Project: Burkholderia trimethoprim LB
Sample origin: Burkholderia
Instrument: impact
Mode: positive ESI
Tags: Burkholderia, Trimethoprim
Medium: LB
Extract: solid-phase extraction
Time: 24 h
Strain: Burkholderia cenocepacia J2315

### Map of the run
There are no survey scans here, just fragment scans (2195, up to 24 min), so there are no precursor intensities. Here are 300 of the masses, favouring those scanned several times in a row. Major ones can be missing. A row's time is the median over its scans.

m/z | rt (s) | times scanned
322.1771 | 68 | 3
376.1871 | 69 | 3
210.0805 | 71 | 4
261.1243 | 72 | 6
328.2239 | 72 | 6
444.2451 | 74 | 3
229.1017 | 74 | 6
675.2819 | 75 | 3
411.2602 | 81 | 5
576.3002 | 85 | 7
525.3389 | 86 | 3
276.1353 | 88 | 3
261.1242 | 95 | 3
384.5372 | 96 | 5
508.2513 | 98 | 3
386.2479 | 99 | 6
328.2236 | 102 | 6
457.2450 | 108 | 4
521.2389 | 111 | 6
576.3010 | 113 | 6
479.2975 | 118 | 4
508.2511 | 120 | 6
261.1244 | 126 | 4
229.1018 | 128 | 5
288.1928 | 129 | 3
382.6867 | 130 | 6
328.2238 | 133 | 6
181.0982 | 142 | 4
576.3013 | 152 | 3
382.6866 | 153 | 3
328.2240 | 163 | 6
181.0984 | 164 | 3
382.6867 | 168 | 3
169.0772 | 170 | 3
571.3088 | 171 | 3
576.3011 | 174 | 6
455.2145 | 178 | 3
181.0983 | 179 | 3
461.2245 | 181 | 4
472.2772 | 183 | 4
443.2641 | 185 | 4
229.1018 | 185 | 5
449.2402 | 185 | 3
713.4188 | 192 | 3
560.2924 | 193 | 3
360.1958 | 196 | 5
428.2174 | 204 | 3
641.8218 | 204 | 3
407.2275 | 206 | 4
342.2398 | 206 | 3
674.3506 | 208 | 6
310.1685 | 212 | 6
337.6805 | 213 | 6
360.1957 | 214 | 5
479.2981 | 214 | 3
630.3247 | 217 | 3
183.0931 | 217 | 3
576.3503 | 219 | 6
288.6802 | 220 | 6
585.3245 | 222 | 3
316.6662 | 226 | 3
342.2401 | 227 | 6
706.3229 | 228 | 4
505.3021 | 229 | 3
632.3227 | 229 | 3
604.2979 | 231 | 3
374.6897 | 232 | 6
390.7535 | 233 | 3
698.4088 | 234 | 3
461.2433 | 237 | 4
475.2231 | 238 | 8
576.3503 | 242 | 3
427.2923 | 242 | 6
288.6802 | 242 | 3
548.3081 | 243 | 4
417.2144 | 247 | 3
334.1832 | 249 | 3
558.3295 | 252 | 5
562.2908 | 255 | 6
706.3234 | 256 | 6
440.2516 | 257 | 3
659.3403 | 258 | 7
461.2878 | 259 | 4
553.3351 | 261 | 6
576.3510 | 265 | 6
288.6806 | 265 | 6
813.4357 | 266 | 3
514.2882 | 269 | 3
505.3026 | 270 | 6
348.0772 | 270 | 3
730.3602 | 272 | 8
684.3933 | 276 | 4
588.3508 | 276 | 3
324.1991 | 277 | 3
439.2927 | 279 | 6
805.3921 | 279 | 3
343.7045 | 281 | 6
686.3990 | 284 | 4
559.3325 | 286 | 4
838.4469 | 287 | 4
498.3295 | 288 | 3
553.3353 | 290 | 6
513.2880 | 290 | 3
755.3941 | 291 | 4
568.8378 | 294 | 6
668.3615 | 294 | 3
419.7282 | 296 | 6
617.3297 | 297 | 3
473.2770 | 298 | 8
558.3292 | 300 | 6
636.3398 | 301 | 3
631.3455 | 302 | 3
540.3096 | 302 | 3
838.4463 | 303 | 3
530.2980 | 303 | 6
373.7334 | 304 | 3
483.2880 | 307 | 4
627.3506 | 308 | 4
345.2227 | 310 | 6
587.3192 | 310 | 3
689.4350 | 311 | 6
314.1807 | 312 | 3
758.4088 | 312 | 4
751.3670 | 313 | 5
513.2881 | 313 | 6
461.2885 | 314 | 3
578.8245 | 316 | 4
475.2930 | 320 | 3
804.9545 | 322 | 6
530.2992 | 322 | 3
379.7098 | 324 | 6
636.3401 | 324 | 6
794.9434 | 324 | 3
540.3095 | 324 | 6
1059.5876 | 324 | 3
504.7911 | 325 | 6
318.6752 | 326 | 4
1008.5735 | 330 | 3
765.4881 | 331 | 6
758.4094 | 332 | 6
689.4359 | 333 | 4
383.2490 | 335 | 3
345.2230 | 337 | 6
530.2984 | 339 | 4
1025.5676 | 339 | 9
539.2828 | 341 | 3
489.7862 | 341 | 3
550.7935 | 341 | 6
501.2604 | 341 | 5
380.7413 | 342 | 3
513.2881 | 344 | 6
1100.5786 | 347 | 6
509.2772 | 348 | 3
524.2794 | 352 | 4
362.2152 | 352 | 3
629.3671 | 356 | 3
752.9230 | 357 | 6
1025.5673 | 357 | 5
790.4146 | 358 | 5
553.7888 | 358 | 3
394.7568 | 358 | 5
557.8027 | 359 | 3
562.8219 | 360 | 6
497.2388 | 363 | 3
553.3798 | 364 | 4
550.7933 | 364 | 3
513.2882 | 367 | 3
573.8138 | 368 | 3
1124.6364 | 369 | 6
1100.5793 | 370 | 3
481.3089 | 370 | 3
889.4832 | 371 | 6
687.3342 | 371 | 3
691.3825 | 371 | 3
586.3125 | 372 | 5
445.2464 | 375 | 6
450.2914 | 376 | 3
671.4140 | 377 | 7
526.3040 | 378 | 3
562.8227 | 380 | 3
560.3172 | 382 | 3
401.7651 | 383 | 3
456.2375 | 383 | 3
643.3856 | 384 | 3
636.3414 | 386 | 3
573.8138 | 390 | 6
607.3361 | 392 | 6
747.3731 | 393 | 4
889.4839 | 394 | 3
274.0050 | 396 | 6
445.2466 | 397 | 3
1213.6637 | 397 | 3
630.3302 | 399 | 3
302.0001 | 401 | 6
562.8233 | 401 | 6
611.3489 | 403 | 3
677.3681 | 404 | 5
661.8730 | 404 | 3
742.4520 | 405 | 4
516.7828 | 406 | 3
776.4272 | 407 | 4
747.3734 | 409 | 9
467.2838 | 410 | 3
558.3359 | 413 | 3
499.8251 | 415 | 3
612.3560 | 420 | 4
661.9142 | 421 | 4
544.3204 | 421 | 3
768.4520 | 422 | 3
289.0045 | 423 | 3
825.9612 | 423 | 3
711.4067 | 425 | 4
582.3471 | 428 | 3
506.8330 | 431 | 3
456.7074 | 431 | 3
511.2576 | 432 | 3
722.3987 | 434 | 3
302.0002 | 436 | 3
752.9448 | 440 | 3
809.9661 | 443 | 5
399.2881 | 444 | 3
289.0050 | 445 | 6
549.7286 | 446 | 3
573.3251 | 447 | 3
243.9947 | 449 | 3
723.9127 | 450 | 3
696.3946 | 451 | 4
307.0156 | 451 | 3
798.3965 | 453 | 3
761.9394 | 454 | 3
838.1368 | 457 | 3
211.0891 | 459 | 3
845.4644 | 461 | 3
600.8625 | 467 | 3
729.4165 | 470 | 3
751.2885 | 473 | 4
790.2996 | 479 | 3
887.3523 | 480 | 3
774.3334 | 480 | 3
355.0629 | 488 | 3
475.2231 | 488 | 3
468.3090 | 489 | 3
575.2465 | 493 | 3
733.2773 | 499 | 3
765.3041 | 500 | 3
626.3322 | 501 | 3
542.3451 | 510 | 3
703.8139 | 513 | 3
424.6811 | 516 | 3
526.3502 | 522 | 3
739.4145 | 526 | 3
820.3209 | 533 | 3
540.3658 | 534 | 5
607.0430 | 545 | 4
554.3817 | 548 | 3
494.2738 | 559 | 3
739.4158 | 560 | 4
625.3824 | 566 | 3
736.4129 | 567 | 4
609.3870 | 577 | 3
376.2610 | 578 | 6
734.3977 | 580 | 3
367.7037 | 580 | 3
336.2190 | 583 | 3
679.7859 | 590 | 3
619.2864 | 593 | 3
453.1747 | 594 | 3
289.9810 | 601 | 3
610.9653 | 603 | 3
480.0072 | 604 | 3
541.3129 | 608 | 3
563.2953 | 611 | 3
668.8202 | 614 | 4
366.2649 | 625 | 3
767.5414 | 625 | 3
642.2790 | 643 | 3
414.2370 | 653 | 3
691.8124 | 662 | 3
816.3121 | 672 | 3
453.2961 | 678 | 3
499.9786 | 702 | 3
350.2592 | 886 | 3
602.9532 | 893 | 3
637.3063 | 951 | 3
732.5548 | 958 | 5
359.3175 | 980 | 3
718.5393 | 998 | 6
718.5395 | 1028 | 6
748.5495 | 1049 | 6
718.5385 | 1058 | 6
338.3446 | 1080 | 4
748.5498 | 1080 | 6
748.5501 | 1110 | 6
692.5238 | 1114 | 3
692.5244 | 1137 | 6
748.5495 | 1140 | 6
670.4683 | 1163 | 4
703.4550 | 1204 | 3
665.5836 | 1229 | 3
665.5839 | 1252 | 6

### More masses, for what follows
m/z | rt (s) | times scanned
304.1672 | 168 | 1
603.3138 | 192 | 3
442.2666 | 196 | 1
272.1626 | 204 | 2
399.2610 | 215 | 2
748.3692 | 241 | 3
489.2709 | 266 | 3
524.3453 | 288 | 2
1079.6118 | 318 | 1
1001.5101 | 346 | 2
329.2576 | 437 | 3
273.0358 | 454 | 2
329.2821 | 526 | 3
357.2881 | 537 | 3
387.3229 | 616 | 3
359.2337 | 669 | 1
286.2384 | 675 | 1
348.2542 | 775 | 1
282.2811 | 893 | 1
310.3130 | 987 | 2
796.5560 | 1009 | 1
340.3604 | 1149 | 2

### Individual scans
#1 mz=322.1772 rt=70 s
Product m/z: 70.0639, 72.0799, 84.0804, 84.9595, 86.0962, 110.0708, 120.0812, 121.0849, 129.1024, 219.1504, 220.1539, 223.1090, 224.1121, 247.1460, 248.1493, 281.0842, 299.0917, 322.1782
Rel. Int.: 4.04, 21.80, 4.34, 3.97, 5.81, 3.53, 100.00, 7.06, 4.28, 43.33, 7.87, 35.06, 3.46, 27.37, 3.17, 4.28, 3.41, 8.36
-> Likely Val-Phe-Gly, CC(C)C(N)C(=O)NC(Cc1ccccc1)C(=O)NCC(=O)O or a close isomer (C16H23N3O4, [M+H]+).
Annotated peaks:
  72.0799: C4H10N+
  84.0804: C5H10N+
  86.0962: C5H12N+
  120.0812: C8H10N+
  129.1024: C6H13N2O+
  219.1504: C13H19N2O+
  223.1090: C11H15N2O3+
  247.1460: C14H19N2O2+
  322.1782: precursor

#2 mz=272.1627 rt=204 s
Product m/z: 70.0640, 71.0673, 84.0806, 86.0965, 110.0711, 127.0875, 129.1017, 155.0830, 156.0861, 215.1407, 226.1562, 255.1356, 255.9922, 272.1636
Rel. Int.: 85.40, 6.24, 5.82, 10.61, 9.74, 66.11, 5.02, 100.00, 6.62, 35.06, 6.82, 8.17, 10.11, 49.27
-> Tentatively Gly-Pro-Val, CC(C)C(NC(=O)C1CCCN1C(=O)CN)C(=O)O or a related isomer (C12H21N3O4, [M+H]+).
Ranked candidates for C12H21N3O4 [M+H]+:
  Gly-Pro-Val, CC(C)C(NC(=O)C1CCCN1C(=O)CN)C(=O)O: 39%
  not listed: 61%
Annotated peaks:
  84.0806: C5H10N+
  86.0965: C5H12N+
  110.0711: C5H8N3+
  127.0875: C6H11N2O+
  129.1017: C6H13N2O+
  155.0830: C7H11N2O2+
  215.1407: C10H19N2O3+
  226.1562: C11H20N3O2+
  255.1356: C12H19N2O4+
  272.1636: precursor

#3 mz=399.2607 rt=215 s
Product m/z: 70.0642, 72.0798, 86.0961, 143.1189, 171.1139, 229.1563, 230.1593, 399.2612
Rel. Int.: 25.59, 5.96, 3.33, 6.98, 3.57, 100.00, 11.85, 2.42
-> Tentatively CCC(C)C(NC(=O)C1CCCN1C(=O)C(NC(=O)C(C)N)C(C)C)C(=O)O or a related isomer (C19H34N4O5, [M+H]+).
Ranked candidates for C19H34N4O5 [M+H]+:
  CCC(C)C(NC(=O)C1CCCN1C(=O)C(NC(=O)C(C)N)C(C)C)C(=O)O: 36%
  CC(C)CC(NC(=O)C1CCCN1C(=O)C(NC(=O)C(C)N)C(C)C)C(=O)O (in silico): 3%
  not listed: 61%
Annotated peaks:
  70.0642: C4H8N+
  143.1189: C7H15N2O+
  399.2612: precursor

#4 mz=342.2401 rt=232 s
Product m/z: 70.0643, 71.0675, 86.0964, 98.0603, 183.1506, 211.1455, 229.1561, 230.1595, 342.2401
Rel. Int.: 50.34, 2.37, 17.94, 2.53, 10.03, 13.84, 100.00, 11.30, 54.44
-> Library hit: diprotin A; C17H31N3O4; [M+H]+; CCC(C)C(N)C(=O)N1CCCC1C(=O)NC(C(=O)O)C(C)CC. A positional isomer or stereoisomer could give the same spectrum.
Annotated peaks:
  70.0643: C4H8N+
  86.0964: C5H12N+
  98.0603: C5H8NO+
  211.1455: C11H19N2O2+
  342.2401: precursor

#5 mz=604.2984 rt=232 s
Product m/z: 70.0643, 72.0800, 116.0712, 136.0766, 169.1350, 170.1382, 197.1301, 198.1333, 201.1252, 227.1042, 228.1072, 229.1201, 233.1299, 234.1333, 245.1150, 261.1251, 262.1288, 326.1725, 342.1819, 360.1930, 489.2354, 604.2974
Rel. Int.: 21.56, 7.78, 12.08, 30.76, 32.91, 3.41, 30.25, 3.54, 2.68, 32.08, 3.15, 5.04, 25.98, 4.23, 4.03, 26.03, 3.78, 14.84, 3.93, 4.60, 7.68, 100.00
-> Likely beta-casochemotide-1, CC(C)C(NC(=O)C1CCCN1C(=O)C(N)Cc1ccc(O)cc1)C(=O)NC(CCC(=O)O)C(=O)N1CCCC1C(=O)O or a close isomer (C29H41N5O9, [M+H]+).
Annotated peaks:
  70.0643: C4H8N+
  72.0800: C4H10N+
  116.0712: C5H10NO2+
  136.0766: C8H10NO+
  169.1350: C9H17N2O+
  197.1301: C10H17N2O2+
  201.1252: C9H17N2O3+
  227.1042: C10H15N2O4+
  229.1201: C10H17N2O4+
  233.1299: C13H17N2O2+
  245.1150: C10H17N2O5+
  261.1251: C14H17N2O3+
  326.1725: C15H24N3O5+
  342.1819: C19H24N3O3+
  360.1930: C19H26N3O4+
  489.2354: C24H33N4O7+
  604.2974: precursor

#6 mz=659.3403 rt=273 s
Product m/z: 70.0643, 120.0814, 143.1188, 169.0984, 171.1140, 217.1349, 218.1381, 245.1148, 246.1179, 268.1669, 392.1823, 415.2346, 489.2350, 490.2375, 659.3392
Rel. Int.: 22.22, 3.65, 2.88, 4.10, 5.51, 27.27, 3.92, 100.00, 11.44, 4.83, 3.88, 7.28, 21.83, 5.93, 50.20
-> Likely CC(NC(=O)C(N)C(C)C)C(=O)N1CCCC1C(=O)NC(Cc1ccccc1)C(=O)N1CCCC1C(=O)NC(CCC(=O)O)C(=O)O or a close isomer (C32H46N6O9, [M+H]+).
Annotated peaks:
  70.0643: C4H8N+
  169.0984: C8H13N2O2+
  171.1140: C8H15N2O2+
  217.1349: C13H17N2O+
  268.1669: C13H22N3O3+
  659.3392: precursor

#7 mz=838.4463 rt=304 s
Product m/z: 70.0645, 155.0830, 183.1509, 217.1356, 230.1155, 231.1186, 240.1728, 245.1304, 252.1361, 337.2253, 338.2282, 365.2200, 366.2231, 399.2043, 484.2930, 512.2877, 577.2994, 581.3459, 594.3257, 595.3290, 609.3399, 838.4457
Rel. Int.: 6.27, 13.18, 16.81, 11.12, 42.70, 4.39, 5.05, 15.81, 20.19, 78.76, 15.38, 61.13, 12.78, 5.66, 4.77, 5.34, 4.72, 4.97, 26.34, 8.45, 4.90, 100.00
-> Tentatively CCC(C)C(NC(=O)C1CCCN1C(=O)CNC(=O)C1CCCN1C(=O)C(Cc1ccccc1)NC(=O)C1CCCN1)C(=O)N1CCCC1C(=O)NC(CC(N)=O)C(=O)O or a related isomer (C41H59N9O10, [M+H]+).
Annotated peaks:
  70.0645: C4H8N+
  155.0830: C7H11N2O2+
  217.1356: C13H17N2O+
  240.1728: C12H22N3O2+
  245.1304: C14H17N2O2+
  252.1361: C12H18N3O3+
  838.4457: precursor

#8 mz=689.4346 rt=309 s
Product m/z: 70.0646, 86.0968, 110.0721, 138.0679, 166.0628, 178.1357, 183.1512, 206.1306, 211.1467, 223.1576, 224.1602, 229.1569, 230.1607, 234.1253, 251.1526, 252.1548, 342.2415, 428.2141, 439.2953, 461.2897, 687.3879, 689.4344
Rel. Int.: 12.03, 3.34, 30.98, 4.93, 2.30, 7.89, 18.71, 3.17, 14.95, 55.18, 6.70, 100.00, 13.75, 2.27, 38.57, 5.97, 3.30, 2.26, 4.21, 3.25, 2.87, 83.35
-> Tentatively CC(C)CC(NC(=O)C1CCCN1C(=O)C(CC(C)C)NC(=O)C1CCCN1C(=O)C(CC(C)C)NC(=O)C(N)Cc1cnc[nH]1)C(=O)O or a related isomer (C34H56N8O7, [M+H]+).
Ranked candidates for C34H56N8O7 [M+H]+:
  CC(C)CC(NC(=O)C1CCCN1C(=O)C(CC(C)C)NC(=O)C1CCCN1C(=O)C(CC(C)C)NC(=O)C(N)Cc1cnc[nH]1)C(=O)O: 31%
  CC(C)CC(N)C(=O)NC(Cc1cnc[nH]1)C(=O)NC(CC(C)C)C(=O)N1CCCC1C(=O)NC(CC(C)C)C(=O)N1CCCC1C(=O)O: 4%
  not listed: 65%
Annotated peaks:
  70.0646: C4H8N+
  110.0721: C5H8N3+
  178.1357: C10H16N3+
  211.1467: C11H19N2O2+
  251.1526: C12H19N4O2+
  689.4344: precursor

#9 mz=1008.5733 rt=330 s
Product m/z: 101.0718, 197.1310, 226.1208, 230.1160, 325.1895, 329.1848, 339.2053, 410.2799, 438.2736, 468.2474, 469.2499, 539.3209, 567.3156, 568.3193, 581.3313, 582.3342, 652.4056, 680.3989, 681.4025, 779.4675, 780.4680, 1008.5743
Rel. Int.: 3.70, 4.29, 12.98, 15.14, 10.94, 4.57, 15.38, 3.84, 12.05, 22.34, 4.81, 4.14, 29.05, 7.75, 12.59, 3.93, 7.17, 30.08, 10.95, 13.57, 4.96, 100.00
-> Tentatively CCC(C)C(NC(=O)C(CCC(=O)O)NC(=O)C(CC(C)C)NC(=O)C(CCC(N)=O)NC(=O)C1CCCN1C(=O)C(N)C(C)C)C(=O)NC(C(=O)N1CCCC1C(=O)NC(CC(N)=O)C(=O)O)C(C)C or a related isomer (C46H77N11O14, [M+H]+).
Ranked candidates for C46H77N11O14 [M+H]+:
  CCC(C)C(NC(=O)C(CCC(=O)O)NC(=O)C(CC(C)C)NC(=O)C(CCC(N)=O)NC(=O)C1CCCN1C(=O)C(N)C(C)C)C(=O)NC(C(=O)N1CCCC1C(=O)NC(CC(N)=O)C(=O)O)C(C)C: 26%
  not listed: 74%
Annotated peaks:
  101.0718: C4H9N2O+
  1008.5743: precursor

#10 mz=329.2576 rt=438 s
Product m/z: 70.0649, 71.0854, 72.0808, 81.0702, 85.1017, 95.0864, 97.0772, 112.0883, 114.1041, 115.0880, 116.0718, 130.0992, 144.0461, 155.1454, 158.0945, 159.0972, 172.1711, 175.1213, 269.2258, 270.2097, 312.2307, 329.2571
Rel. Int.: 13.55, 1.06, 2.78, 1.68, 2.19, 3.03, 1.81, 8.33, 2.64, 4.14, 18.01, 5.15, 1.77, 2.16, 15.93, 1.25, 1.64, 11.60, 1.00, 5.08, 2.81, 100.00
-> C10:0 N-Acyl Arginine, C16H32N4O3, [M+H]+, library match (level 2). SMILES CCCCCCCCCC(=O)NC(CCCN=C(N)N)C(=O)O.
Annotated peaks:
  70.0649: C4H8N+
  71.0854: C5H11+ from *CCCCC
  72.0808: C4H10N+
  81.0702: C6H9+
  85.1017: C6H13+ from *CCCCCC
  95.0864: C7H11+
  97.0772: C5H9N2+
  112.0883: C5H10N3+
  115.0880: C5H11N2O+
  116.0718: C5H10NO2+
  172.1711: C10H22NO+ from *NC(=O)CCCCCCCCC
  270.2097: C15H28NO3+ from *CCCC(NC(=O)CCCCCCCCC)C(=O)O
  312.2307: C16H30N3O3+
  329.2571: precursor

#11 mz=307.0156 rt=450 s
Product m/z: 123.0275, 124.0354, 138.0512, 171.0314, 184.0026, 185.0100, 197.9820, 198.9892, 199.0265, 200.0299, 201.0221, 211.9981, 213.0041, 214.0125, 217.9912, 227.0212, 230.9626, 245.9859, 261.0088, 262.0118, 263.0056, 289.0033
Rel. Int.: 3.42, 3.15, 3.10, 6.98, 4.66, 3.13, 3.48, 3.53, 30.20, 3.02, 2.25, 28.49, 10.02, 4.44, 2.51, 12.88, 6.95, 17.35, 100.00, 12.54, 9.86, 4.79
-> [M+H]+ of C11H14O4S3; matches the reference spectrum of CSc1c(O)c(SC)c(SC)c(O)c1CC(=O)O.
Annotated peaks:
  171.0314: C8H11S2+
  199.0265: C9H11OS2+
  211.9981: C9H8O2S2+•
  227.0212: C10H11O2S2+
  230.9626: C8H7O2S3+
  245.9859: C9H10O2S3+•
  261.0088: C10H13O2S3+
  289.0033: C11H13O3S3+

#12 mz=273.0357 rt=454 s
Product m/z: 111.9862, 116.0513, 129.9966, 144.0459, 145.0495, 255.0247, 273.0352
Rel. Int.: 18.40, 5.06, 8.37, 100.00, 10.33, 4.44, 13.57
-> Likely Indolokine A5, O=C(O)c1csc(C(=O)c2c[nH]c3ccccc23)n1 (C13H8N2O3S, [M+H]+).
Ranked candidates for C13H8N2O3S [M+H]+:
  Indolokine A5, O=C(O)c1csc(C(=O)c2c[nH]c3ccccc23)n1: 74%
  1H-indole-3-carbonyl 1,3-thiazole-4-carboxylate, O=C(OC(=O)c1c[nH]c2ccccc12)c1cscn1: 3%
  not listed: 23%
Annotated peaks:
  111.9862: C4H2NOS+
  129.9966: C4H4NO2S+ from *c1nc(C(=O)O)cs1
  144.0459: C9H6NO+ from *C(=O)c1c[nH]c2ccccc12
  255.0247: C13H7N2O2S+
  273.0352: precursor

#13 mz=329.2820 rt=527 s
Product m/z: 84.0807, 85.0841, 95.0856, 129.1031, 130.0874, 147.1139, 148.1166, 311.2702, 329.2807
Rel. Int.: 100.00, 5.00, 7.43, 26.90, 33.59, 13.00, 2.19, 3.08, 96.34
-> Tentatively Lauroyl Lysine, CCCCCCCCCCCC(=O)NCCCCC(N)C(=O)O or a related isomer (C18H36N2O3, [M+H]+).
Annotated peaks:
  84.0807: C5H10N+
  95.0856: C7H11+
  129.1031: C6H13N2O+
  130.0874: C6H12NO2+
  147.1139: C6H15N2O2+
  329.2807: precursor

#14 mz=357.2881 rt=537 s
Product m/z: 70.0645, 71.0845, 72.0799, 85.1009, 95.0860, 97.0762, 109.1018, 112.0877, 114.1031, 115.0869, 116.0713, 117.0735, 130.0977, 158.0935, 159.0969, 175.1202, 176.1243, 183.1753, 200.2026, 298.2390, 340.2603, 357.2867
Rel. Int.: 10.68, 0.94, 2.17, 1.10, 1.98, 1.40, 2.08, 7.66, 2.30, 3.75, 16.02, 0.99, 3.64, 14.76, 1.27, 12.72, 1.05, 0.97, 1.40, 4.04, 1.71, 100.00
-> [M+H]+ of Arg-C12:0 (C18H36N4O3); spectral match. CCCCCCCCCCCC(=O)NC(CCCN=C(N)N)C(=O)O Chain isomers are possible.
Annotated peaks:
  70.0645: C4H8N+
  72.0799: C4H10N+
  85.1009: C6H13+
  95.0860: C7H11+
  97.0762: C5H9N2+
  109.1018: C8H13+
  112.0877: C5H10N3+
  114.1031: C5H12N3+
  115.0869: C5H11N2O+
  116.0713: C5H10NO2+
  130.0977: C5H12N3O+
  158.0935: C6H12N3O2+
  175.1202: C6H15N4O2+
  183.1753: C12H23O+
  200.2026: C12H26NO+
  298.2390: C17H32NO3+
  340.2603: C18H34N3O3+
  357.2867: precursor

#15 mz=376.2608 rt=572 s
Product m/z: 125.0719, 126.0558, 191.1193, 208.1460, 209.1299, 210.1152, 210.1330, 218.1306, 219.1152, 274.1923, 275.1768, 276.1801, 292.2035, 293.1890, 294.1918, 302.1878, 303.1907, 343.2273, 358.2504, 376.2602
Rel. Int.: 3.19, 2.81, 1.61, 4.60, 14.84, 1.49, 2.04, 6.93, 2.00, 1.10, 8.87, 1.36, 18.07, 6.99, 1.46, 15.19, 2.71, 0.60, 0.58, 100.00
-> Likely CC(C)(C)C(=O)Nc1cc(NC(=O)C(C)(C)C)cc(NC(=O)C(C)(C)C)c1 (C21H33N3O3, [M+H]+).
Ranked candidates for C21H33N3O3 [M+H]+:
  CC(C)(C)C(=O)Nc1cc(NC(=O)C(C)(C)C)cc(NC(=O)C(C)(C)C)c1: 71%
  not listed: 29%
Annotated peaks:
  125.0719: C6H9N2O+
  126.0558: C6H8NO2+
  191.1193: C11H15N2O+
  208.1460: C11H18N3O+
  209.1299: C11H17N2O2+
  218.1306: C12H16N3O+
  219.1152: C12H15N2O2+
  274.1923: C16H24N3O+
  275.1768: C16H23N2O2+ from *c1cc(NC(=O)C(C)(C)C)cc(NC(=O)C(C)(C)C)c1
  292.2035: C16H26N3O2+ from *Nc1cc(NC(=O)C(C)(C)C)cc(NC(=O)C(C)(C)C)c1
  293.1890: C16H25N2O3+
  302.1878: C17H24N3O2+
  376.2602: precursor

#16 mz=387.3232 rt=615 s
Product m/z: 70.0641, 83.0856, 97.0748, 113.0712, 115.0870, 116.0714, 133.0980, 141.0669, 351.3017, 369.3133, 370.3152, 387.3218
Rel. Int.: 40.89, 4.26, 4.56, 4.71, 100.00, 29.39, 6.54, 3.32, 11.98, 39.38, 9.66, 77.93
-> Likely 3-hydroxyhexadecanoyl ornithine, CCCCCCCCCCCCCC(O)CC(=O)NC(CCCN)C(=O)O or a close isomer (C21H42N2O4, [M+H]+).
Ranked candidates for C21H42N2O4 [M+H]+:
  3-hydroxyhexadecanoyl ornithine, CCCCCCCCCCCCCC(O)CC(=O)NC(CCCN)C(=O)O: 46%
  not listed: 54%
Annotated peaks:
  83.0856: C6H11+
  113.0712: C5H9N2O+
  115.0870: C5H11N2O+
  116.0714: C5H10NO2+
  133.0980: C5H13N2O2+
  351.3017: C21H39N2O2+
  369.3133: C21H41N2O3+
  387.3218: precursor

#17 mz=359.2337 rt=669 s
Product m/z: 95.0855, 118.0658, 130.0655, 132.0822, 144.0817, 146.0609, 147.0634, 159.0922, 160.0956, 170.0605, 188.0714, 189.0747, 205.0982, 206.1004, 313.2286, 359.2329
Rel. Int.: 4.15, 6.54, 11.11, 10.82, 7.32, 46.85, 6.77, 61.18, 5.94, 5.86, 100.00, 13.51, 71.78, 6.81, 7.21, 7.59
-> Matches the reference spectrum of C10:0 N-Acyl Tryptophan. Formula C21H30N2O3, ion [M+H]+, structure CCCCCCCCCC(=O)NC(Cc1c[nH]c2ccccc12)C(=O)O.
Annotated peaks:
  95.0855: C7H11+
  118.0658: C8H8N+ from *c1c[nH]c2ccccc12
  130.0655: C9H8N+ indolylmethyl (quinolinium)
  132.0822: C9H10N+ from *Cc1c[nH]c2ccccc12
  144.0817: C10H10N+
  146.0609: C9H8NO+
  159.0922: C10H11N2+ tryptophan immonium
  170.0605: C11H8NO+
  188.0714: C11H10NO2+ from *C(Cc1c[nH]c2ccccc12)C(=O)O
  205.0982: C11H13N2O2+ from *NC(Cc1c[nH]c2ccccc12)C(=O)O
  313.2286: C20H29N2O+
  359.2329: precursor

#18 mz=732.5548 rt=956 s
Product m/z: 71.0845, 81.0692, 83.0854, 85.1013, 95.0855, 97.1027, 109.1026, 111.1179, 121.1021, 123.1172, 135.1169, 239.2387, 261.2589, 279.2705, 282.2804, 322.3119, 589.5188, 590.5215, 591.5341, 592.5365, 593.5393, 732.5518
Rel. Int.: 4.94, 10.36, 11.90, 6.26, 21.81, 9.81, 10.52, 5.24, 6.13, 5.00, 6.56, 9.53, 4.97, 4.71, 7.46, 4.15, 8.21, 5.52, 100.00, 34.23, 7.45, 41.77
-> Lipid: PE 35:1 (C40H78NO8P, [M+H]+).
Annotated peaks:
  81.0692: C6H9+
  83.0854: C6H11+
  85.1013: C6H13+
  95.0855: C7H11+
  97.1027: C7H13+
  109.1026: C8H13+
  111.1179: C8H15+
  121.1021: C9H13+
  123.1172: C9H15+
  135.1169: C10H15+
  239.2387: C16H31O+
  261.2589: C19H33+
  279.2705: C19H35O+
  282.2804: C18H36NO+
  322.3119: C21H40NO+
  589.5188: C38H69O4+
  591.5341: C38H71O4+
  732.5518: precursor

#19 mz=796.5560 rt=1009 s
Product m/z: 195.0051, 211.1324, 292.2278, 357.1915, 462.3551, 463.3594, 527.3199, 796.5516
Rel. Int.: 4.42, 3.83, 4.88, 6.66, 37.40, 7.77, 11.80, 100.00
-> Tentatively Rhizoleucinoside, CCCCCCCC(CC(=O)NC(CO)CC(C)C)OC(=O)CC(CCCCCCC)OC(=O)CC(CCCCCCC)OC1OC(C)C(O)C(O)C1O or a related isomer (C42H79NO11, [M+Na]+). Class: Fatty Acyls.
Annotated peaks:
  462.3551: C26H49NNaO4+
  796.5516: precursor

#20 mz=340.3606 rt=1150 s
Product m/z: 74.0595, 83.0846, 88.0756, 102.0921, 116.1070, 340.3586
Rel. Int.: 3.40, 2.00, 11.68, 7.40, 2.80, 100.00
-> Tentatively Docosanamide, CCCCCCCCCCCCCCCCCCCCCC(N)=O or a related isomer (C22H45NO, [M+H]+).
Annotated peaks:
  74.0595: C3H8NO+
  88.0756: C4H10NO+
  102.0921: C5H12NO+
  116.1070: C6H14NO+
  340.3586: precursor

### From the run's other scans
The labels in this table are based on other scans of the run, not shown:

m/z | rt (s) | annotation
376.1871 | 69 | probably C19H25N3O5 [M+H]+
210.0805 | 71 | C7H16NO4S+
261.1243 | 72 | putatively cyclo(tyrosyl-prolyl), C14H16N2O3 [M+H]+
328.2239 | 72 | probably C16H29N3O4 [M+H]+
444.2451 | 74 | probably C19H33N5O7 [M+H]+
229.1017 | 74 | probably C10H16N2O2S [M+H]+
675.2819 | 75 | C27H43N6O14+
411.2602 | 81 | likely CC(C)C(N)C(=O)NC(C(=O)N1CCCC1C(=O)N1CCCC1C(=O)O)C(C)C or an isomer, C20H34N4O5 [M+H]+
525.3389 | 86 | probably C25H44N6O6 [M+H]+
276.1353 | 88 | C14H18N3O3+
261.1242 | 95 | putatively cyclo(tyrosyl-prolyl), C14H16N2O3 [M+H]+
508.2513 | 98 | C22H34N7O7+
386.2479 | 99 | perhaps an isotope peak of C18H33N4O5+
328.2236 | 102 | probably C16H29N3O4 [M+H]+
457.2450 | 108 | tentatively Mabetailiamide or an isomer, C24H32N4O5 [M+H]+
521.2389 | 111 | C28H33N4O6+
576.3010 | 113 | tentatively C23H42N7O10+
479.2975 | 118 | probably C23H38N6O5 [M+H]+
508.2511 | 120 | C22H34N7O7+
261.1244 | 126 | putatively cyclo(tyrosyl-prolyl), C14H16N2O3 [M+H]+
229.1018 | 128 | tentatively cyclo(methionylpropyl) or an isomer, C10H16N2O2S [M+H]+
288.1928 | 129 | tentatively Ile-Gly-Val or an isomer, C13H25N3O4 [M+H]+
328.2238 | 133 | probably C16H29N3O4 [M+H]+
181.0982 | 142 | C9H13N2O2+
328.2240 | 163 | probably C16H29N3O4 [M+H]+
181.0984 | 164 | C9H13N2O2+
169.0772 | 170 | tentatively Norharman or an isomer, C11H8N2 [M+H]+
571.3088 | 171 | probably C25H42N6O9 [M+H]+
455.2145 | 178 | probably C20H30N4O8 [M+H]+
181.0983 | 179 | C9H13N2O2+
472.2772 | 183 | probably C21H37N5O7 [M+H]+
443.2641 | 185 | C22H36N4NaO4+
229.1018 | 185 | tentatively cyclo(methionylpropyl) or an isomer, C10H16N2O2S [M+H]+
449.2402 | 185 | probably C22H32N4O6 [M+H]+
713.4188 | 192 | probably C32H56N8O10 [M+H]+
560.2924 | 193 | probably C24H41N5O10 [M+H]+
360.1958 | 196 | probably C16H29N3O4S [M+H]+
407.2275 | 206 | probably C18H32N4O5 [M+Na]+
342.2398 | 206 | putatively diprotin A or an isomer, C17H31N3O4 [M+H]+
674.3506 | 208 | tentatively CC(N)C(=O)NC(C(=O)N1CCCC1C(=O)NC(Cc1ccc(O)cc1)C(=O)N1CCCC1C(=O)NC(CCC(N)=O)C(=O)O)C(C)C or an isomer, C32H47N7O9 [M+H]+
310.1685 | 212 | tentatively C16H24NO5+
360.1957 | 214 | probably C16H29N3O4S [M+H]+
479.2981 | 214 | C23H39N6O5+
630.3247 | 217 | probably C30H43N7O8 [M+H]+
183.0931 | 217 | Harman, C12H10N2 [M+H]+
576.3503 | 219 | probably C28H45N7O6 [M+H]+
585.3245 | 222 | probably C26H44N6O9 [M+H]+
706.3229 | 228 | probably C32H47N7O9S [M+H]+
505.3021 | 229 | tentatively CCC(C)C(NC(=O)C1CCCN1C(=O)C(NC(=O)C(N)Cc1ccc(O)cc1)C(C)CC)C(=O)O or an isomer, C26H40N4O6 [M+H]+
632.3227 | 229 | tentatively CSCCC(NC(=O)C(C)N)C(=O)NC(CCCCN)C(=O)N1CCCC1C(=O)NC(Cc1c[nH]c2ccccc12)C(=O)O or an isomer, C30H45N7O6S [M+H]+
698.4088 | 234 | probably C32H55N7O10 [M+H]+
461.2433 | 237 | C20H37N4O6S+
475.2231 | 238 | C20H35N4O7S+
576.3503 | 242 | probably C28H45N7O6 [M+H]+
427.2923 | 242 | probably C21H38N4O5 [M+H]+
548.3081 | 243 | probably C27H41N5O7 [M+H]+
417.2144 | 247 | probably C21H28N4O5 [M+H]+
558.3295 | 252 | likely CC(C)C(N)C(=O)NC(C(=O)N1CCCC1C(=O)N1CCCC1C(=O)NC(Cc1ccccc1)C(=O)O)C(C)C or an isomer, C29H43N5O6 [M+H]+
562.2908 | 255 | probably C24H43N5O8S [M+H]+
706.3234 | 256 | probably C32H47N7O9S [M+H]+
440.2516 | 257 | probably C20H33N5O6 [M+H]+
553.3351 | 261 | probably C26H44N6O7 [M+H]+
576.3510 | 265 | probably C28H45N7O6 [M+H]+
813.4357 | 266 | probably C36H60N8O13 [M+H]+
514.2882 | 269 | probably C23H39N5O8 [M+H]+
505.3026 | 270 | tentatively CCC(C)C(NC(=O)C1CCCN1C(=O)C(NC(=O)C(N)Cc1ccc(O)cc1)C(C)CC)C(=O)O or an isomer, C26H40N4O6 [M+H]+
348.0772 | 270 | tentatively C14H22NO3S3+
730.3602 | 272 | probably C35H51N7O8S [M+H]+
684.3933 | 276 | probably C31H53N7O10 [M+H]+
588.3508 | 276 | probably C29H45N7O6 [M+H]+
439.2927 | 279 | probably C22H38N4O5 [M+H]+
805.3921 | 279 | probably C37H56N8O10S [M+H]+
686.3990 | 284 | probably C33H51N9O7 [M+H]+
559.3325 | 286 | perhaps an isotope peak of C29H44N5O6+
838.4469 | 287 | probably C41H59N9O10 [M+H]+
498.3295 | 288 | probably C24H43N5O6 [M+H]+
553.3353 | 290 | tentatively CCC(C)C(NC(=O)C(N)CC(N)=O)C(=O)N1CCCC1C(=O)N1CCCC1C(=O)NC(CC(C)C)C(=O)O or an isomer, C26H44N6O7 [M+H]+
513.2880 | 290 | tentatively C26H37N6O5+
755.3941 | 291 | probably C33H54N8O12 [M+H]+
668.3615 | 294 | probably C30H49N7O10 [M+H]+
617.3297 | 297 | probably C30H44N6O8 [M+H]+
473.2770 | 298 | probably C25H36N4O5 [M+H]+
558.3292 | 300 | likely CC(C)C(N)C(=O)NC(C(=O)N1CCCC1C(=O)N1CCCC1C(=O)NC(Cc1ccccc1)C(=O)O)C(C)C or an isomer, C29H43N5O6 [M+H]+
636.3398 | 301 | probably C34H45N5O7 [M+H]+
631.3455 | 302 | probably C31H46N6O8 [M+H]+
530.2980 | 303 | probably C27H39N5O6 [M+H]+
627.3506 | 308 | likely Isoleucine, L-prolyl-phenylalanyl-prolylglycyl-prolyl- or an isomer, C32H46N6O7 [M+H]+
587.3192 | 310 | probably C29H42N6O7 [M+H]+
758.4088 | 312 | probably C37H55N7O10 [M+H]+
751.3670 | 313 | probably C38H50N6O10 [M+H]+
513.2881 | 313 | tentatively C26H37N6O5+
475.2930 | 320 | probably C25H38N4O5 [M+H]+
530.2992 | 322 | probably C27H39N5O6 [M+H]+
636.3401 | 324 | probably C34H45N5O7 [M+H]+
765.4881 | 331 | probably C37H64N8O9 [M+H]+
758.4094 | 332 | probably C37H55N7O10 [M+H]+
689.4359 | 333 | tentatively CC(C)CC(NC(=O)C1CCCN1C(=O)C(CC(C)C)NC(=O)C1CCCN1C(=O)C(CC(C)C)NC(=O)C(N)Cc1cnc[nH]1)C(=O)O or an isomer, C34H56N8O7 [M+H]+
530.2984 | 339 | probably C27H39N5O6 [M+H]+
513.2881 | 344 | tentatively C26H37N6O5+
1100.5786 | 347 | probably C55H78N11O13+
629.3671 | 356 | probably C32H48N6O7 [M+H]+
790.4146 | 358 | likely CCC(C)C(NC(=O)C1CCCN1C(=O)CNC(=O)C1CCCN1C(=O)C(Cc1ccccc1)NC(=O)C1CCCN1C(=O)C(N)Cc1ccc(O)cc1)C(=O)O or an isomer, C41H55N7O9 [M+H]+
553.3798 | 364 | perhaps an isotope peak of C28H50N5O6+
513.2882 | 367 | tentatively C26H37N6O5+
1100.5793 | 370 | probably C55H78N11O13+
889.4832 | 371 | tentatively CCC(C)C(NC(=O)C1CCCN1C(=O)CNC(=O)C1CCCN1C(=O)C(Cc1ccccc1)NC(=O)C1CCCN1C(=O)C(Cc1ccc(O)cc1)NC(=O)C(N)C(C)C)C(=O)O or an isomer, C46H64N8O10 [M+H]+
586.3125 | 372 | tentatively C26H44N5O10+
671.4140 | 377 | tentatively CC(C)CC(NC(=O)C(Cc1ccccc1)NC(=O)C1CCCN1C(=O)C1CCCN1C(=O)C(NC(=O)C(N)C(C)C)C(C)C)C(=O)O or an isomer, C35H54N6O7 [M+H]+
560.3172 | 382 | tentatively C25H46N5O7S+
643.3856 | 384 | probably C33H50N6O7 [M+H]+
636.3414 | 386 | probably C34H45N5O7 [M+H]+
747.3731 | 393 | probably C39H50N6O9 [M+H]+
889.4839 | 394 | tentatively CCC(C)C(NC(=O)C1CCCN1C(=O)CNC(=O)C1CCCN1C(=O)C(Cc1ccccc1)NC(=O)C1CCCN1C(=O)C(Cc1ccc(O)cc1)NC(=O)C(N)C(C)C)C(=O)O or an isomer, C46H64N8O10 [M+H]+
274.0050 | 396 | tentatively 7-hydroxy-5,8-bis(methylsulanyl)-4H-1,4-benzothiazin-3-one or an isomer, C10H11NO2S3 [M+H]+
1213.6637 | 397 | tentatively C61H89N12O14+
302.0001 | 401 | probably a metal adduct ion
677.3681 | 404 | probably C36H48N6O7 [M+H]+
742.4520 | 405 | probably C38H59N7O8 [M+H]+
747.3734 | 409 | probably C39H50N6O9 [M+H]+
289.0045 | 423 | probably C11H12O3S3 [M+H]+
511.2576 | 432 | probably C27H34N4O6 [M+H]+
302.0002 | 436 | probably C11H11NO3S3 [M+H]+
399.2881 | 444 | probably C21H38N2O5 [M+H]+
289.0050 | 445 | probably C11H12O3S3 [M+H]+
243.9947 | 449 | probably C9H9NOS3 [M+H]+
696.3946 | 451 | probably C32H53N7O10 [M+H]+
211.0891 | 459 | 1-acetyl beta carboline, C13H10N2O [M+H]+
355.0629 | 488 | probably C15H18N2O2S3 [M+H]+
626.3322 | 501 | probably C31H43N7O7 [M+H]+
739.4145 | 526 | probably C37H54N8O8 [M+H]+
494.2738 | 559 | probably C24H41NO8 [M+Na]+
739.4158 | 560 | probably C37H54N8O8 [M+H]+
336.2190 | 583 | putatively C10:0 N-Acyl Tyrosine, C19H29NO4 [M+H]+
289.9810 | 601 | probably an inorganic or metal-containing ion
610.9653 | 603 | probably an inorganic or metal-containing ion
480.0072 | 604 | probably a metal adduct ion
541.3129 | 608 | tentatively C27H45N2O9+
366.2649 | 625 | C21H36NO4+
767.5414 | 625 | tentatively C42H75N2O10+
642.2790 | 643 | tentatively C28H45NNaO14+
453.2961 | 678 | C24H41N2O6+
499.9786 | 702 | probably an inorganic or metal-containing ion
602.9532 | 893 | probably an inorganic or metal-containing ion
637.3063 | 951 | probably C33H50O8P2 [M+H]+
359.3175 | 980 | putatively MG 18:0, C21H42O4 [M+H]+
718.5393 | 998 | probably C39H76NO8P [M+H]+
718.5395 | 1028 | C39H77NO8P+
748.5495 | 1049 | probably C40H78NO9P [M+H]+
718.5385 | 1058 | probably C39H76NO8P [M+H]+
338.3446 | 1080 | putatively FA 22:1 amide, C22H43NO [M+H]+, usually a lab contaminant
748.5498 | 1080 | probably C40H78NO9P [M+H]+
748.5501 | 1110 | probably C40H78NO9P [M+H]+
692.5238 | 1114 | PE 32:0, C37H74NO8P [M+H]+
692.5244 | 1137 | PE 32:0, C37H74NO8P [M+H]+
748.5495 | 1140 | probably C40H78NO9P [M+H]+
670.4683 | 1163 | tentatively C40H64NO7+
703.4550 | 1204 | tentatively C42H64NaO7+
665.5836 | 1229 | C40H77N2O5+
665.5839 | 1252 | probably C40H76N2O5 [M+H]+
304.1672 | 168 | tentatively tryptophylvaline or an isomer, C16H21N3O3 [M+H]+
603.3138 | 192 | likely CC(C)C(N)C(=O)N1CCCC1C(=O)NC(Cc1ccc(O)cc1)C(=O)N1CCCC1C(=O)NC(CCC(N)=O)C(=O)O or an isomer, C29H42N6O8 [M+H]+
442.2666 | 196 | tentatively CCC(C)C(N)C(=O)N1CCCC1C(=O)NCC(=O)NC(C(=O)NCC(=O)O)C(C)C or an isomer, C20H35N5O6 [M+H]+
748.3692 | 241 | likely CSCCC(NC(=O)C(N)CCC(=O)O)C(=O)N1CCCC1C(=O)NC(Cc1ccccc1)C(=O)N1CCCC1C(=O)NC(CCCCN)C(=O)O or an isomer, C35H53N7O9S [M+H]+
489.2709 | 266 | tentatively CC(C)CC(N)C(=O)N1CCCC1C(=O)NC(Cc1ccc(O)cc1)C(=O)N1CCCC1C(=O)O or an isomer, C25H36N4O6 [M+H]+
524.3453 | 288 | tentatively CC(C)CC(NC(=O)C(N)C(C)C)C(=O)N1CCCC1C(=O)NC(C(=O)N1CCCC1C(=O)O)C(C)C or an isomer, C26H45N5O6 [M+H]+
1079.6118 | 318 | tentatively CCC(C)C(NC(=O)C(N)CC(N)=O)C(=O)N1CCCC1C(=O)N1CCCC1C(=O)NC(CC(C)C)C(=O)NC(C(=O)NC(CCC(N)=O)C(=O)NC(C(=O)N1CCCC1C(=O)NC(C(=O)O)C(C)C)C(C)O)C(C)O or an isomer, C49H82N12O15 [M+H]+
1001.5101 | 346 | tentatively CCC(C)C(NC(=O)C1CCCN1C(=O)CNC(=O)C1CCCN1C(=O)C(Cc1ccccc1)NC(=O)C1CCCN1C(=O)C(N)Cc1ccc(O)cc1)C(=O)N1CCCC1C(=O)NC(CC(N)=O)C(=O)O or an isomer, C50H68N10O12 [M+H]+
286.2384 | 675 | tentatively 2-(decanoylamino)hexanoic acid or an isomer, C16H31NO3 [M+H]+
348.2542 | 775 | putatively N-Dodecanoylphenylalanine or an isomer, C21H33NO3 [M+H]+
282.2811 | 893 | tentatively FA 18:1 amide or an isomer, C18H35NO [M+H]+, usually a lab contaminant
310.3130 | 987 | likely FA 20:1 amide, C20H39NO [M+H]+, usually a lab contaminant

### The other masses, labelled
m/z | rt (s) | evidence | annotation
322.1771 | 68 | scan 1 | likely Val-Phe-Gly or an isomer, C16H23N3O4 [M+H]+
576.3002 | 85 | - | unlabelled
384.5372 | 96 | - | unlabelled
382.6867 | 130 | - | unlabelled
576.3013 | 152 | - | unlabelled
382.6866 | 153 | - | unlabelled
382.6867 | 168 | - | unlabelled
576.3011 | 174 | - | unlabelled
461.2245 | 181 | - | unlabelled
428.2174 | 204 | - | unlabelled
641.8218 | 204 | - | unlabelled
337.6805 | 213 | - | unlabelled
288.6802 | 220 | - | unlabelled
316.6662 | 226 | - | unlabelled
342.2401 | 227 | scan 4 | putatively diprotin A or an isomer, C17H31N3O4 [M+H]+
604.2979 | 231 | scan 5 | likely beta-casochemotide-1 or an isomer, C29H41N5O9 [M+H]+
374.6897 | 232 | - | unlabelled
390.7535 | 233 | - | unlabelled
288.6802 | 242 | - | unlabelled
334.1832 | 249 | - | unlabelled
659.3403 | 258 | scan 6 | likely CC(NC(=O)C(N)C(C)C)C(=O)N1CCCC1C(=O)NC(Cc1ccccc1)C(=O)N1CCCC1C(=O)NC(CCC(=O)O)C(=O)O or an isomer, C32H46N6O9 [M+H]+
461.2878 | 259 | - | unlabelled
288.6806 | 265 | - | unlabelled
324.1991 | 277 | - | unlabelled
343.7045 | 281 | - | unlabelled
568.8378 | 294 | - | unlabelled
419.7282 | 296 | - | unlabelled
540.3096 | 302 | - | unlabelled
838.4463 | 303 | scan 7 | tentatively CCC(C)C(NC(=O)C1CCCN1C(=O)CNC(=O)C1CCCN1C(=O)C(Cc1ccccc1)NC(=O)C1CCCN1)C(=O)N1CCCC1C(=O)NC(CC(N)=O)C(=O)O or an isomer, C41H59N9O10 [M+H]+
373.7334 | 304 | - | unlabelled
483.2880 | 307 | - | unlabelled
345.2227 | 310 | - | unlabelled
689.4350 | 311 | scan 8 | tentatively CC(C)CC(NC(=O)C1CCCN1C(=O)C(CC(C)C)NC(=O)C1CCCN1C(=O)C(CC(C)C)NC(=O)C(N)Cc1cnc[nH]1)C(=O)O or an isomer, C34H56N8O7 [M+H]+
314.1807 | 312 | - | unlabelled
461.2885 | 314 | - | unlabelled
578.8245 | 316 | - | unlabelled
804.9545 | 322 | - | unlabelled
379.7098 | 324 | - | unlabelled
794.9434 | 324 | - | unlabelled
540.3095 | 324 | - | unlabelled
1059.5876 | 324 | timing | probably [2M+H]+ of the molecule that gives 530.2992 (C27H39N5O6)
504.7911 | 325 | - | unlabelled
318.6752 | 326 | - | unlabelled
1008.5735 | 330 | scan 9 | tentatively CCC(C)C(NC(=O)C(CCC(=O)O)NC(=O)C(CC(C)C)NC(=O)C(CCC(N)=O)NC(=O)C1CCCN1C(=O)C(N)C(C)C)C(=O)NC(C(=O)N1CCCC1C(=O)NC(CC(N)=O)C(=O)O)C(C)C or an isomer, C46H77N11O14 [M+H]+
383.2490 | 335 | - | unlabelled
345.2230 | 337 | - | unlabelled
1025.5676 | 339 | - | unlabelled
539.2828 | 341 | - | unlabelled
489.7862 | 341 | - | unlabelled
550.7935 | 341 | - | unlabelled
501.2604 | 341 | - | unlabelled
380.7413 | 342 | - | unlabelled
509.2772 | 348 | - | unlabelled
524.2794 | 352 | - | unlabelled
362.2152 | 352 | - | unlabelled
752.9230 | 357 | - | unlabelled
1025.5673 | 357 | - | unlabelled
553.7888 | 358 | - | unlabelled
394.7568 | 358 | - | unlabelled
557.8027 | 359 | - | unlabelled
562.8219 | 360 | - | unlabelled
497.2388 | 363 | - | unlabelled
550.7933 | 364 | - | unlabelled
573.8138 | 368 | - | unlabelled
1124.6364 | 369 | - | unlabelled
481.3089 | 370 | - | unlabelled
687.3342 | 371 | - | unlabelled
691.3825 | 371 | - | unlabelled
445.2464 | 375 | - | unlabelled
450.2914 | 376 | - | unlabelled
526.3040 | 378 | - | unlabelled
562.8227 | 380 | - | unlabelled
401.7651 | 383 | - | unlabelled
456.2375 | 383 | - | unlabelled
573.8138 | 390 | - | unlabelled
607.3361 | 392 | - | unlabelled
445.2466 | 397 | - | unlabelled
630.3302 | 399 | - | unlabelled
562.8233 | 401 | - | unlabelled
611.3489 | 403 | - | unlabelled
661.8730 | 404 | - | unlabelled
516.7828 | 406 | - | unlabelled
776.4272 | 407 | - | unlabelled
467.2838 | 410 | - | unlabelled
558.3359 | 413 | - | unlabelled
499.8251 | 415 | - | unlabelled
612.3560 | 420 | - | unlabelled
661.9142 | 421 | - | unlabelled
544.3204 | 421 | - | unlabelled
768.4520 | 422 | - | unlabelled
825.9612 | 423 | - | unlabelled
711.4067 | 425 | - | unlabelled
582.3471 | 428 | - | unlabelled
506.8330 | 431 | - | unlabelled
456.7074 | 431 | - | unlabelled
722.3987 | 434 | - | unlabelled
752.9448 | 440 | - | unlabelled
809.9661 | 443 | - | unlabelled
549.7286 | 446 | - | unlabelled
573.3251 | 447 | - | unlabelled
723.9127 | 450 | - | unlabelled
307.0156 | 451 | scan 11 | putatively CSc1c(O)c(SC)c(SC)c(O)c1CC(=O)O, C11H14O4S3 [M+H]+
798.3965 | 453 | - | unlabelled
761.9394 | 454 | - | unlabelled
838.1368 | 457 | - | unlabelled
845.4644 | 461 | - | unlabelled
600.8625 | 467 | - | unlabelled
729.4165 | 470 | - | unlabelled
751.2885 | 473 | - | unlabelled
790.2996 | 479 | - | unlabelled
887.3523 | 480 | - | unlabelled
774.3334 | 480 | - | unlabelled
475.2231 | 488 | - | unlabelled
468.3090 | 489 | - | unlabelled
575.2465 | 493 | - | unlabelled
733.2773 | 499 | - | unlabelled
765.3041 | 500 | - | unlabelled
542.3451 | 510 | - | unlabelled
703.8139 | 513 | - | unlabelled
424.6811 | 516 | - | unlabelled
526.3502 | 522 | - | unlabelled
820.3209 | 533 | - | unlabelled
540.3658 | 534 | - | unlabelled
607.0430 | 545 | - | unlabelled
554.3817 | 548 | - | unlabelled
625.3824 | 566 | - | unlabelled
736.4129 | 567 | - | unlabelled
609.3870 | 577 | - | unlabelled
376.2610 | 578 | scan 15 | likely CC(C)(C)C(=O)Nc1cc(NC(=O)C(C)(C)C)cc(NC(=O)C(C)(C)C)c1, C21H33N3O3 [M+H]+, usually a lab contaminant
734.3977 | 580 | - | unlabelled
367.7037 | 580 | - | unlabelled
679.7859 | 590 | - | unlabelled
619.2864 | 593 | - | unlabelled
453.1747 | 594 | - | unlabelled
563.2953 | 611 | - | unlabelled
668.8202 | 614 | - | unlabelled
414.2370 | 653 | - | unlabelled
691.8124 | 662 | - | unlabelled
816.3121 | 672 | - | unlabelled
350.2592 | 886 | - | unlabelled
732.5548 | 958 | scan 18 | PE 35:1, C40H78NO8P [M+H]+
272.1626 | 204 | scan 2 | tentatively Gly-Pro-Val or an isomer, C12H21N3O4 [M+H]+
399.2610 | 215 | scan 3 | tentatively CCC(C)C(NC(=O)C1CCCN1C(=O)C(NC(=O)C(C)N)C(C)C)C(=O)O or an isomer, C19H34N4O5 [M+H]+
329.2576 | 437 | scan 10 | putatively C10:0 N-Acyl Arginine, C16H32N4O3 [M+H]+
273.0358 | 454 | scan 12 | likely Indolokine A5, C13H8N2O3S [M+H]+
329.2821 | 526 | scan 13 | tentatively Lauroyl Lysine or an isomer, C18H36N2O3 [M+H]+
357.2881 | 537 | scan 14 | putatively Arg-C12:0 or an isomer, C18H36N4O3 [M+H]+
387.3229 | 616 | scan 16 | likely 3-hydroxyhexadecanoyl ornithine or an isomer, C21H42N2O4 [M+H]+
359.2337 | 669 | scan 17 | putatively C10:0 N-Acyl Tryptophan, C21H30N2O3 [M+H]+
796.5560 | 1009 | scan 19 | tentatively Rhizoleucinoside or an isomer, C42H79NO11 [M+Na]+
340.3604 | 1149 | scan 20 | tentatively Docosanamide or an isomer, C22H45NO [M+H]+, usually a lab contaminant

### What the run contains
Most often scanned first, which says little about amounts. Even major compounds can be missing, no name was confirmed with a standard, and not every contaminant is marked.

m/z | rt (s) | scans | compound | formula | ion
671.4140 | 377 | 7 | tentatively CC(C)CC(NC(=O)C(Cc1ccccc1)NC(=O)C1CCCN1C(=O)C1CCCN1C(=O)C(NC(=O)C(N)C(C)C)C(C)C)C(=O)O or an isomer | C35H54N6O7 | [M+H]+
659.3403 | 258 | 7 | likely CC(NC(=O)C(N)C(C)C)C(=O)N1CCCC1C(=O)NC(Cc1ccccc1)C(=O)N1CCCC1C(=O)NC(CCC(=O)O)C(=O)O or an isomer | C32H46N6O9 | [M+H]+
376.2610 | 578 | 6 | likely CC(C)(C)C(=O)Nc1cc(NC(=O)C(C)(C)C)cc(NC(=O)C(C)(C)C)c1, usually a lab contaminant | C21H33N3O3 | [M+H]+
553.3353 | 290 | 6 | tentatively CCC(C)C(NC(=O)C(N)CC(N)=O)C(=O)N1CCCC1C(=O)N1CCCC1C(=O)NC(CC(C)C)C(=O)O or an isomer | C26H44N6O7 | [M+H]+
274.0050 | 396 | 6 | tentatively 7-hydroxy-5,8-bis(methylsulanyl)-4H-1,4-benzothiazin-3-one or an isomer | C10H11NO2S3 | [M+H]+
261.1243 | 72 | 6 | putatively cyclo(tyrosyl-prolyl) | C14H16N2O3 | [M+H]+
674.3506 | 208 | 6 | tentatively CC(N)C(=O)NC(C(=O)N1CCCC1C(=O)NC(Cc1ccc(O)cc1)C(=O)N1CCCC1C(=O)NC(CCC(N)=O)C(=O)O)C(C)C or an isomer | C32H47N7O9 | [M+H]+
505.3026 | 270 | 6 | tentatively CCC(C)C(NC(=O)C1CCCN1C(=O)C(NC(=O)C(N)Cc1ccc(O)cc1)C(C)CC)C(=O)O or an isomer | C26H40N4O6 | [M+H]+
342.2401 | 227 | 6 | putatively diprotin A or an isomer | C17H31N3O4 | [M+H]+
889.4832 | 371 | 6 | tentatively CCC(C)C(NC(=O)C1CCCN1C(=O)CNC(=O)C1CCCN1C(=O)C(Cc1ccccc1)NC(=O)C1CCCN1C(=O)C(Cc1ccc(O)cc1)NC(=O)C(N)C(C)C)C(=O)O or an isomer | C46H64N8O10 | [M+H]+
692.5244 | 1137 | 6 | PE 32:0 | C37H74NO8P | [M+H]+
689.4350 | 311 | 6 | tentatively CC(C)CC(NC(=O)C1CCCN1C(=O)C(CC(C)C)NC(=O)C1CCCN1C(=O)C(CC(C)C)NC(=O)C(N)Cc1cnc[nH]1)C(=O)O or an isomer | C34H56N8O7 | [M+H]+
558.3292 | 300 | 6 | likely CC(C)C(N)C(=O)NC(C(=O)N1CCCC1C(=O)N1CCCC1C(=O)NC(Cc1ccccc1)C(=O)O)C(C)C or an isomer | C29H43N5O6 | [M+H]+
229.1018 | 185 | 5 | tentatively cyclo(methionylpropyl) or an isomer | C10H16N2O2S | [M+H]+
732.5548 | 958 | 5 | PE 35:1 | C40H78NO8P | [M+H]+
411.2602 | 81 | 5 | likely CC(C)C(N)C(=O)NC(C(=O)N1CCCC1C(=O)N1CCCC1C(=O)O)C(C)C or an isomer | C20H34N4O5 | [M+H]+
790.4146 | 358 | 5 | likely CCC(C)C(NC(=O)C1CCCN1C(=O)CNC(=O)C1CCCN1C(=O)C(Cc1ccccc1)NC(=O)C1CCCN1C(=O)C(N)Cc1ccc(O)cc1)C(=O)O or an isomer | C41H55N7O9 | [M+H]+
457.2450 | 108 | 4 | tentatively Mabetailiamide or an isomer | C24H32N4O5 | [M+H]+
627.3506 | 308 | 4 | likely Isoleucine, L-prolyl-phenylalanyl-prolylglycyl-prolyl- or an isomer | C32H46N6O7 | [M+H]+
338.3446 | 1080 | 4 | putatively FA 22:1 amide, usually a lab contaminant | C22H43NO | [M+H]+
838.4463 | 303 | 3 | tentatively CCC(C)C(NC(=O)C1CCCN1C(=O)CNC(=O)C1CCCN1C(=O)C(Cc1ccccc1)NC(=O)C1CCCN1)C(=O)N1CCCC1C(=O)NC(CC(N)=O)C(=O)O or an isomer | C41H59N9O10 | [M+H]+
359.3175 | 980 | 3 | putatively MG 18:0 | C21H42O4 | [M+H]+
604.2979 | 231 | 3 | likely beta-casochemotide-1 or an isomer | C29H41N5O9 | [M+H]+
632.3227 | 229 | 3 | tentatively CSCCC(NC(=O)C(C)N)C(=O)NC(CCCCN)C(=O)N1CCCC1C(=O)NC(Cc1c[nH]c2ccccc12)C(=O)O or an isomer | C30H45N7O6S | [M+H]+
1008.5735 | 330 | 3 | tentatively CCC(C)C(NC(=O)C(CCC(=O)O)NC(=O)C(CC(C)C)NC(=O)C(CCC(N)=O)NC(=O)C1CCCN1C(=O)C(N)C(C)C)C(=O)NC(C(=O)N1CCCC1C(=O)NC(CC(N)=O)C(=O)O)C(C)C or an isomer | C46H77N11O14 | [M+H]+
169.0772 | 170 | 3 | tentatively Norharman or an isomer | C11H8N2 | [M+H]+
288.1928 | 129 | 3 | tentatively Ile-Gly-Val or an isomer | C13H25N3O4 | [M+H]+
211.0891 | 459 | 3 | 1-acetyl beta carboline | C13H10N2O | [M+H]+
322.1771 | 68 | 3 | likely Val-Phe-Gly or an isomer | C16H23N3O4 | [M+H]+
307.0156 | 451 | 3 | putatively CSc1c(O)c(SC)c(SC)c(O)c1CC(=O)O | C11H14O4S3 | [M+H]+
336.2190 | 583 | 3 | putatively C10:0 N-Acyl Tyrosine | C19H29NO4 | [M+H]+
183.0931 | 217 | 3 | Harman | C12H10N2 | [M+H]+
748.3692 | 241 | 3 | likely CSCCC(NC(=O)C(N)CCC(=O)O)C(=O)N1CCCC1C(=O)NC(Cc1ccccc1)C(=O)N1CCCC1C(=O)NC(CCCCN)C(=O)O or an isomer | C35H53N7O9S | [M+H]+
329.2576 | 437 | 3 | putatively C10:0 N-Acyl Arginine | C16H32N4O3 | [M+H]+
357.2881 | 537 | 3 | putatively Arg-C12:0 or an isomer | C18H36N4O3 | [M+H]+
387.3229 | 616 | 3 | likely 3-hydroxyhexadecanoyl ornithine or an isomer | C21H42N2O4 | [M+H]+
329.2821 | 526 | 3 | tentatively Lauroyl Lysine or an isomer | C18H36N2O3 | [M+H]+
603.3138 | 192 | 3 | likely CC(C)C(N)C(=O)N1CCCC1C(=O)NC(Cc1ccc(O)cc1)C(=O)N1CCCC1C(=O)NC(CCC(N)=O)C(=O)O or an isomer | C29H42N6O8 | [M+H]+
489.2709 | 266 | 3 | tentatively CC(C)CC(N)C(=O)N1CCCC1C(=O)NC(Cc1ccc(O)cc1)C(=O)N1CCCC1C(=O)O or an isomer | C25H36N4O6 | [M+H]+
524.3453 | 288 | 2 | tentatively CC(C)CC(NC(=O)C(N)C(C)C)C(=O)N1CCCC1C(=O)NC(C(=O)N1CCCC1C(=O)O)C(C)C or an isomer | C26H45N5O6 | [M+H]+
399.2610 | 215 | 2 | tentatively CCC(C)C(NC(=O)C1CCCN1C(=O)C(NC(=O)C(C)N)C(C)C)C(=O)O or an isomer | C19H34N4O5 | [M+H]+
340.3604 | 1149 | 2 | tentatively Docosanamide or an isomer, usually a lab contaminant | C22H45NO | [M+H]+
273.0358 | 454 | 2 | likely Indolokine A5 | C13H8N2O3S | [M+H]+
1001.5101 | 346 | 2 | tentatively CCC(C)C(NC(=O)C1CCCN1C(=O)CNC(=O)C1CCCN1C(=O)C(Cc1ccccc1)NC(=O)C1CCCN1C(=O)C(N)Cc1ccc(O)cc1)C(=O)N1CCCC1C(=O)NC(CC(N)=O)C(=O)O or an isomer | C50H68N10O12 | [M+H]+
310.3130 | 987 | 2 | likely FA 20:1 amide, usually a lab contaminant | C20H39NO | [M+H]+
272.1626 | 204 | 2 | tentatively Gly-Pro-Val or an isomer | C12H21N3O4 | [M+H]+
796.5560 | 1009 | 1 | tentatively Rhizoleucinoside or an isomer | C42H79NO11 | [M+Na]+
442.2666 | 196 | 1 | tentatively CCC(C)C(N)C(=O)N1CCCC1C(=O)NCC(=O)NC(C(=O)NCC(=O)O)C(C)C or an isomer | C20H35N5O6 | [M+H]+
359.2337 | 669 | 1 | putatively C10:0 N-Acyl Tryptophan | C21H30N2O3 | [M+H]+
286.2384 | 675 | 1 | tentatively 2-(decanoylamino)hexanoic acid or an isomer | C16H31NO3 | [M+H]+
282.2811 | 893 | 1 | tentatively FA 18:1 amide or an isomer, usually a lab contaminant | C18H35NO | [M+H]+
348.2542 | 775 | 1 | putatively N-Dodecanoylphenylalanine or an isomer | C21H33NO3 | [M+H]+
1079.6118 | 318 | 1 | tentatively CCC(C)C(NC(=O)C(N)CC(N)=O)C(=O)N1CCCC1C(=O)N1CCCC1C(=O)NC(CC(C)C)C(=O)NC(C(=O)NC(CCC(N)=O)C(=O)NC(C(=O)N1CCCC1C(=O)NC(C(=O)O)C(C)C)C(C)O)C(C)O or an isomer | C49H82N12O15 | [M+H]+
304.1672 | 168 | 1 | tentatively tryptophylvaline or an isomer | C16H21N3O3 | [M+H]+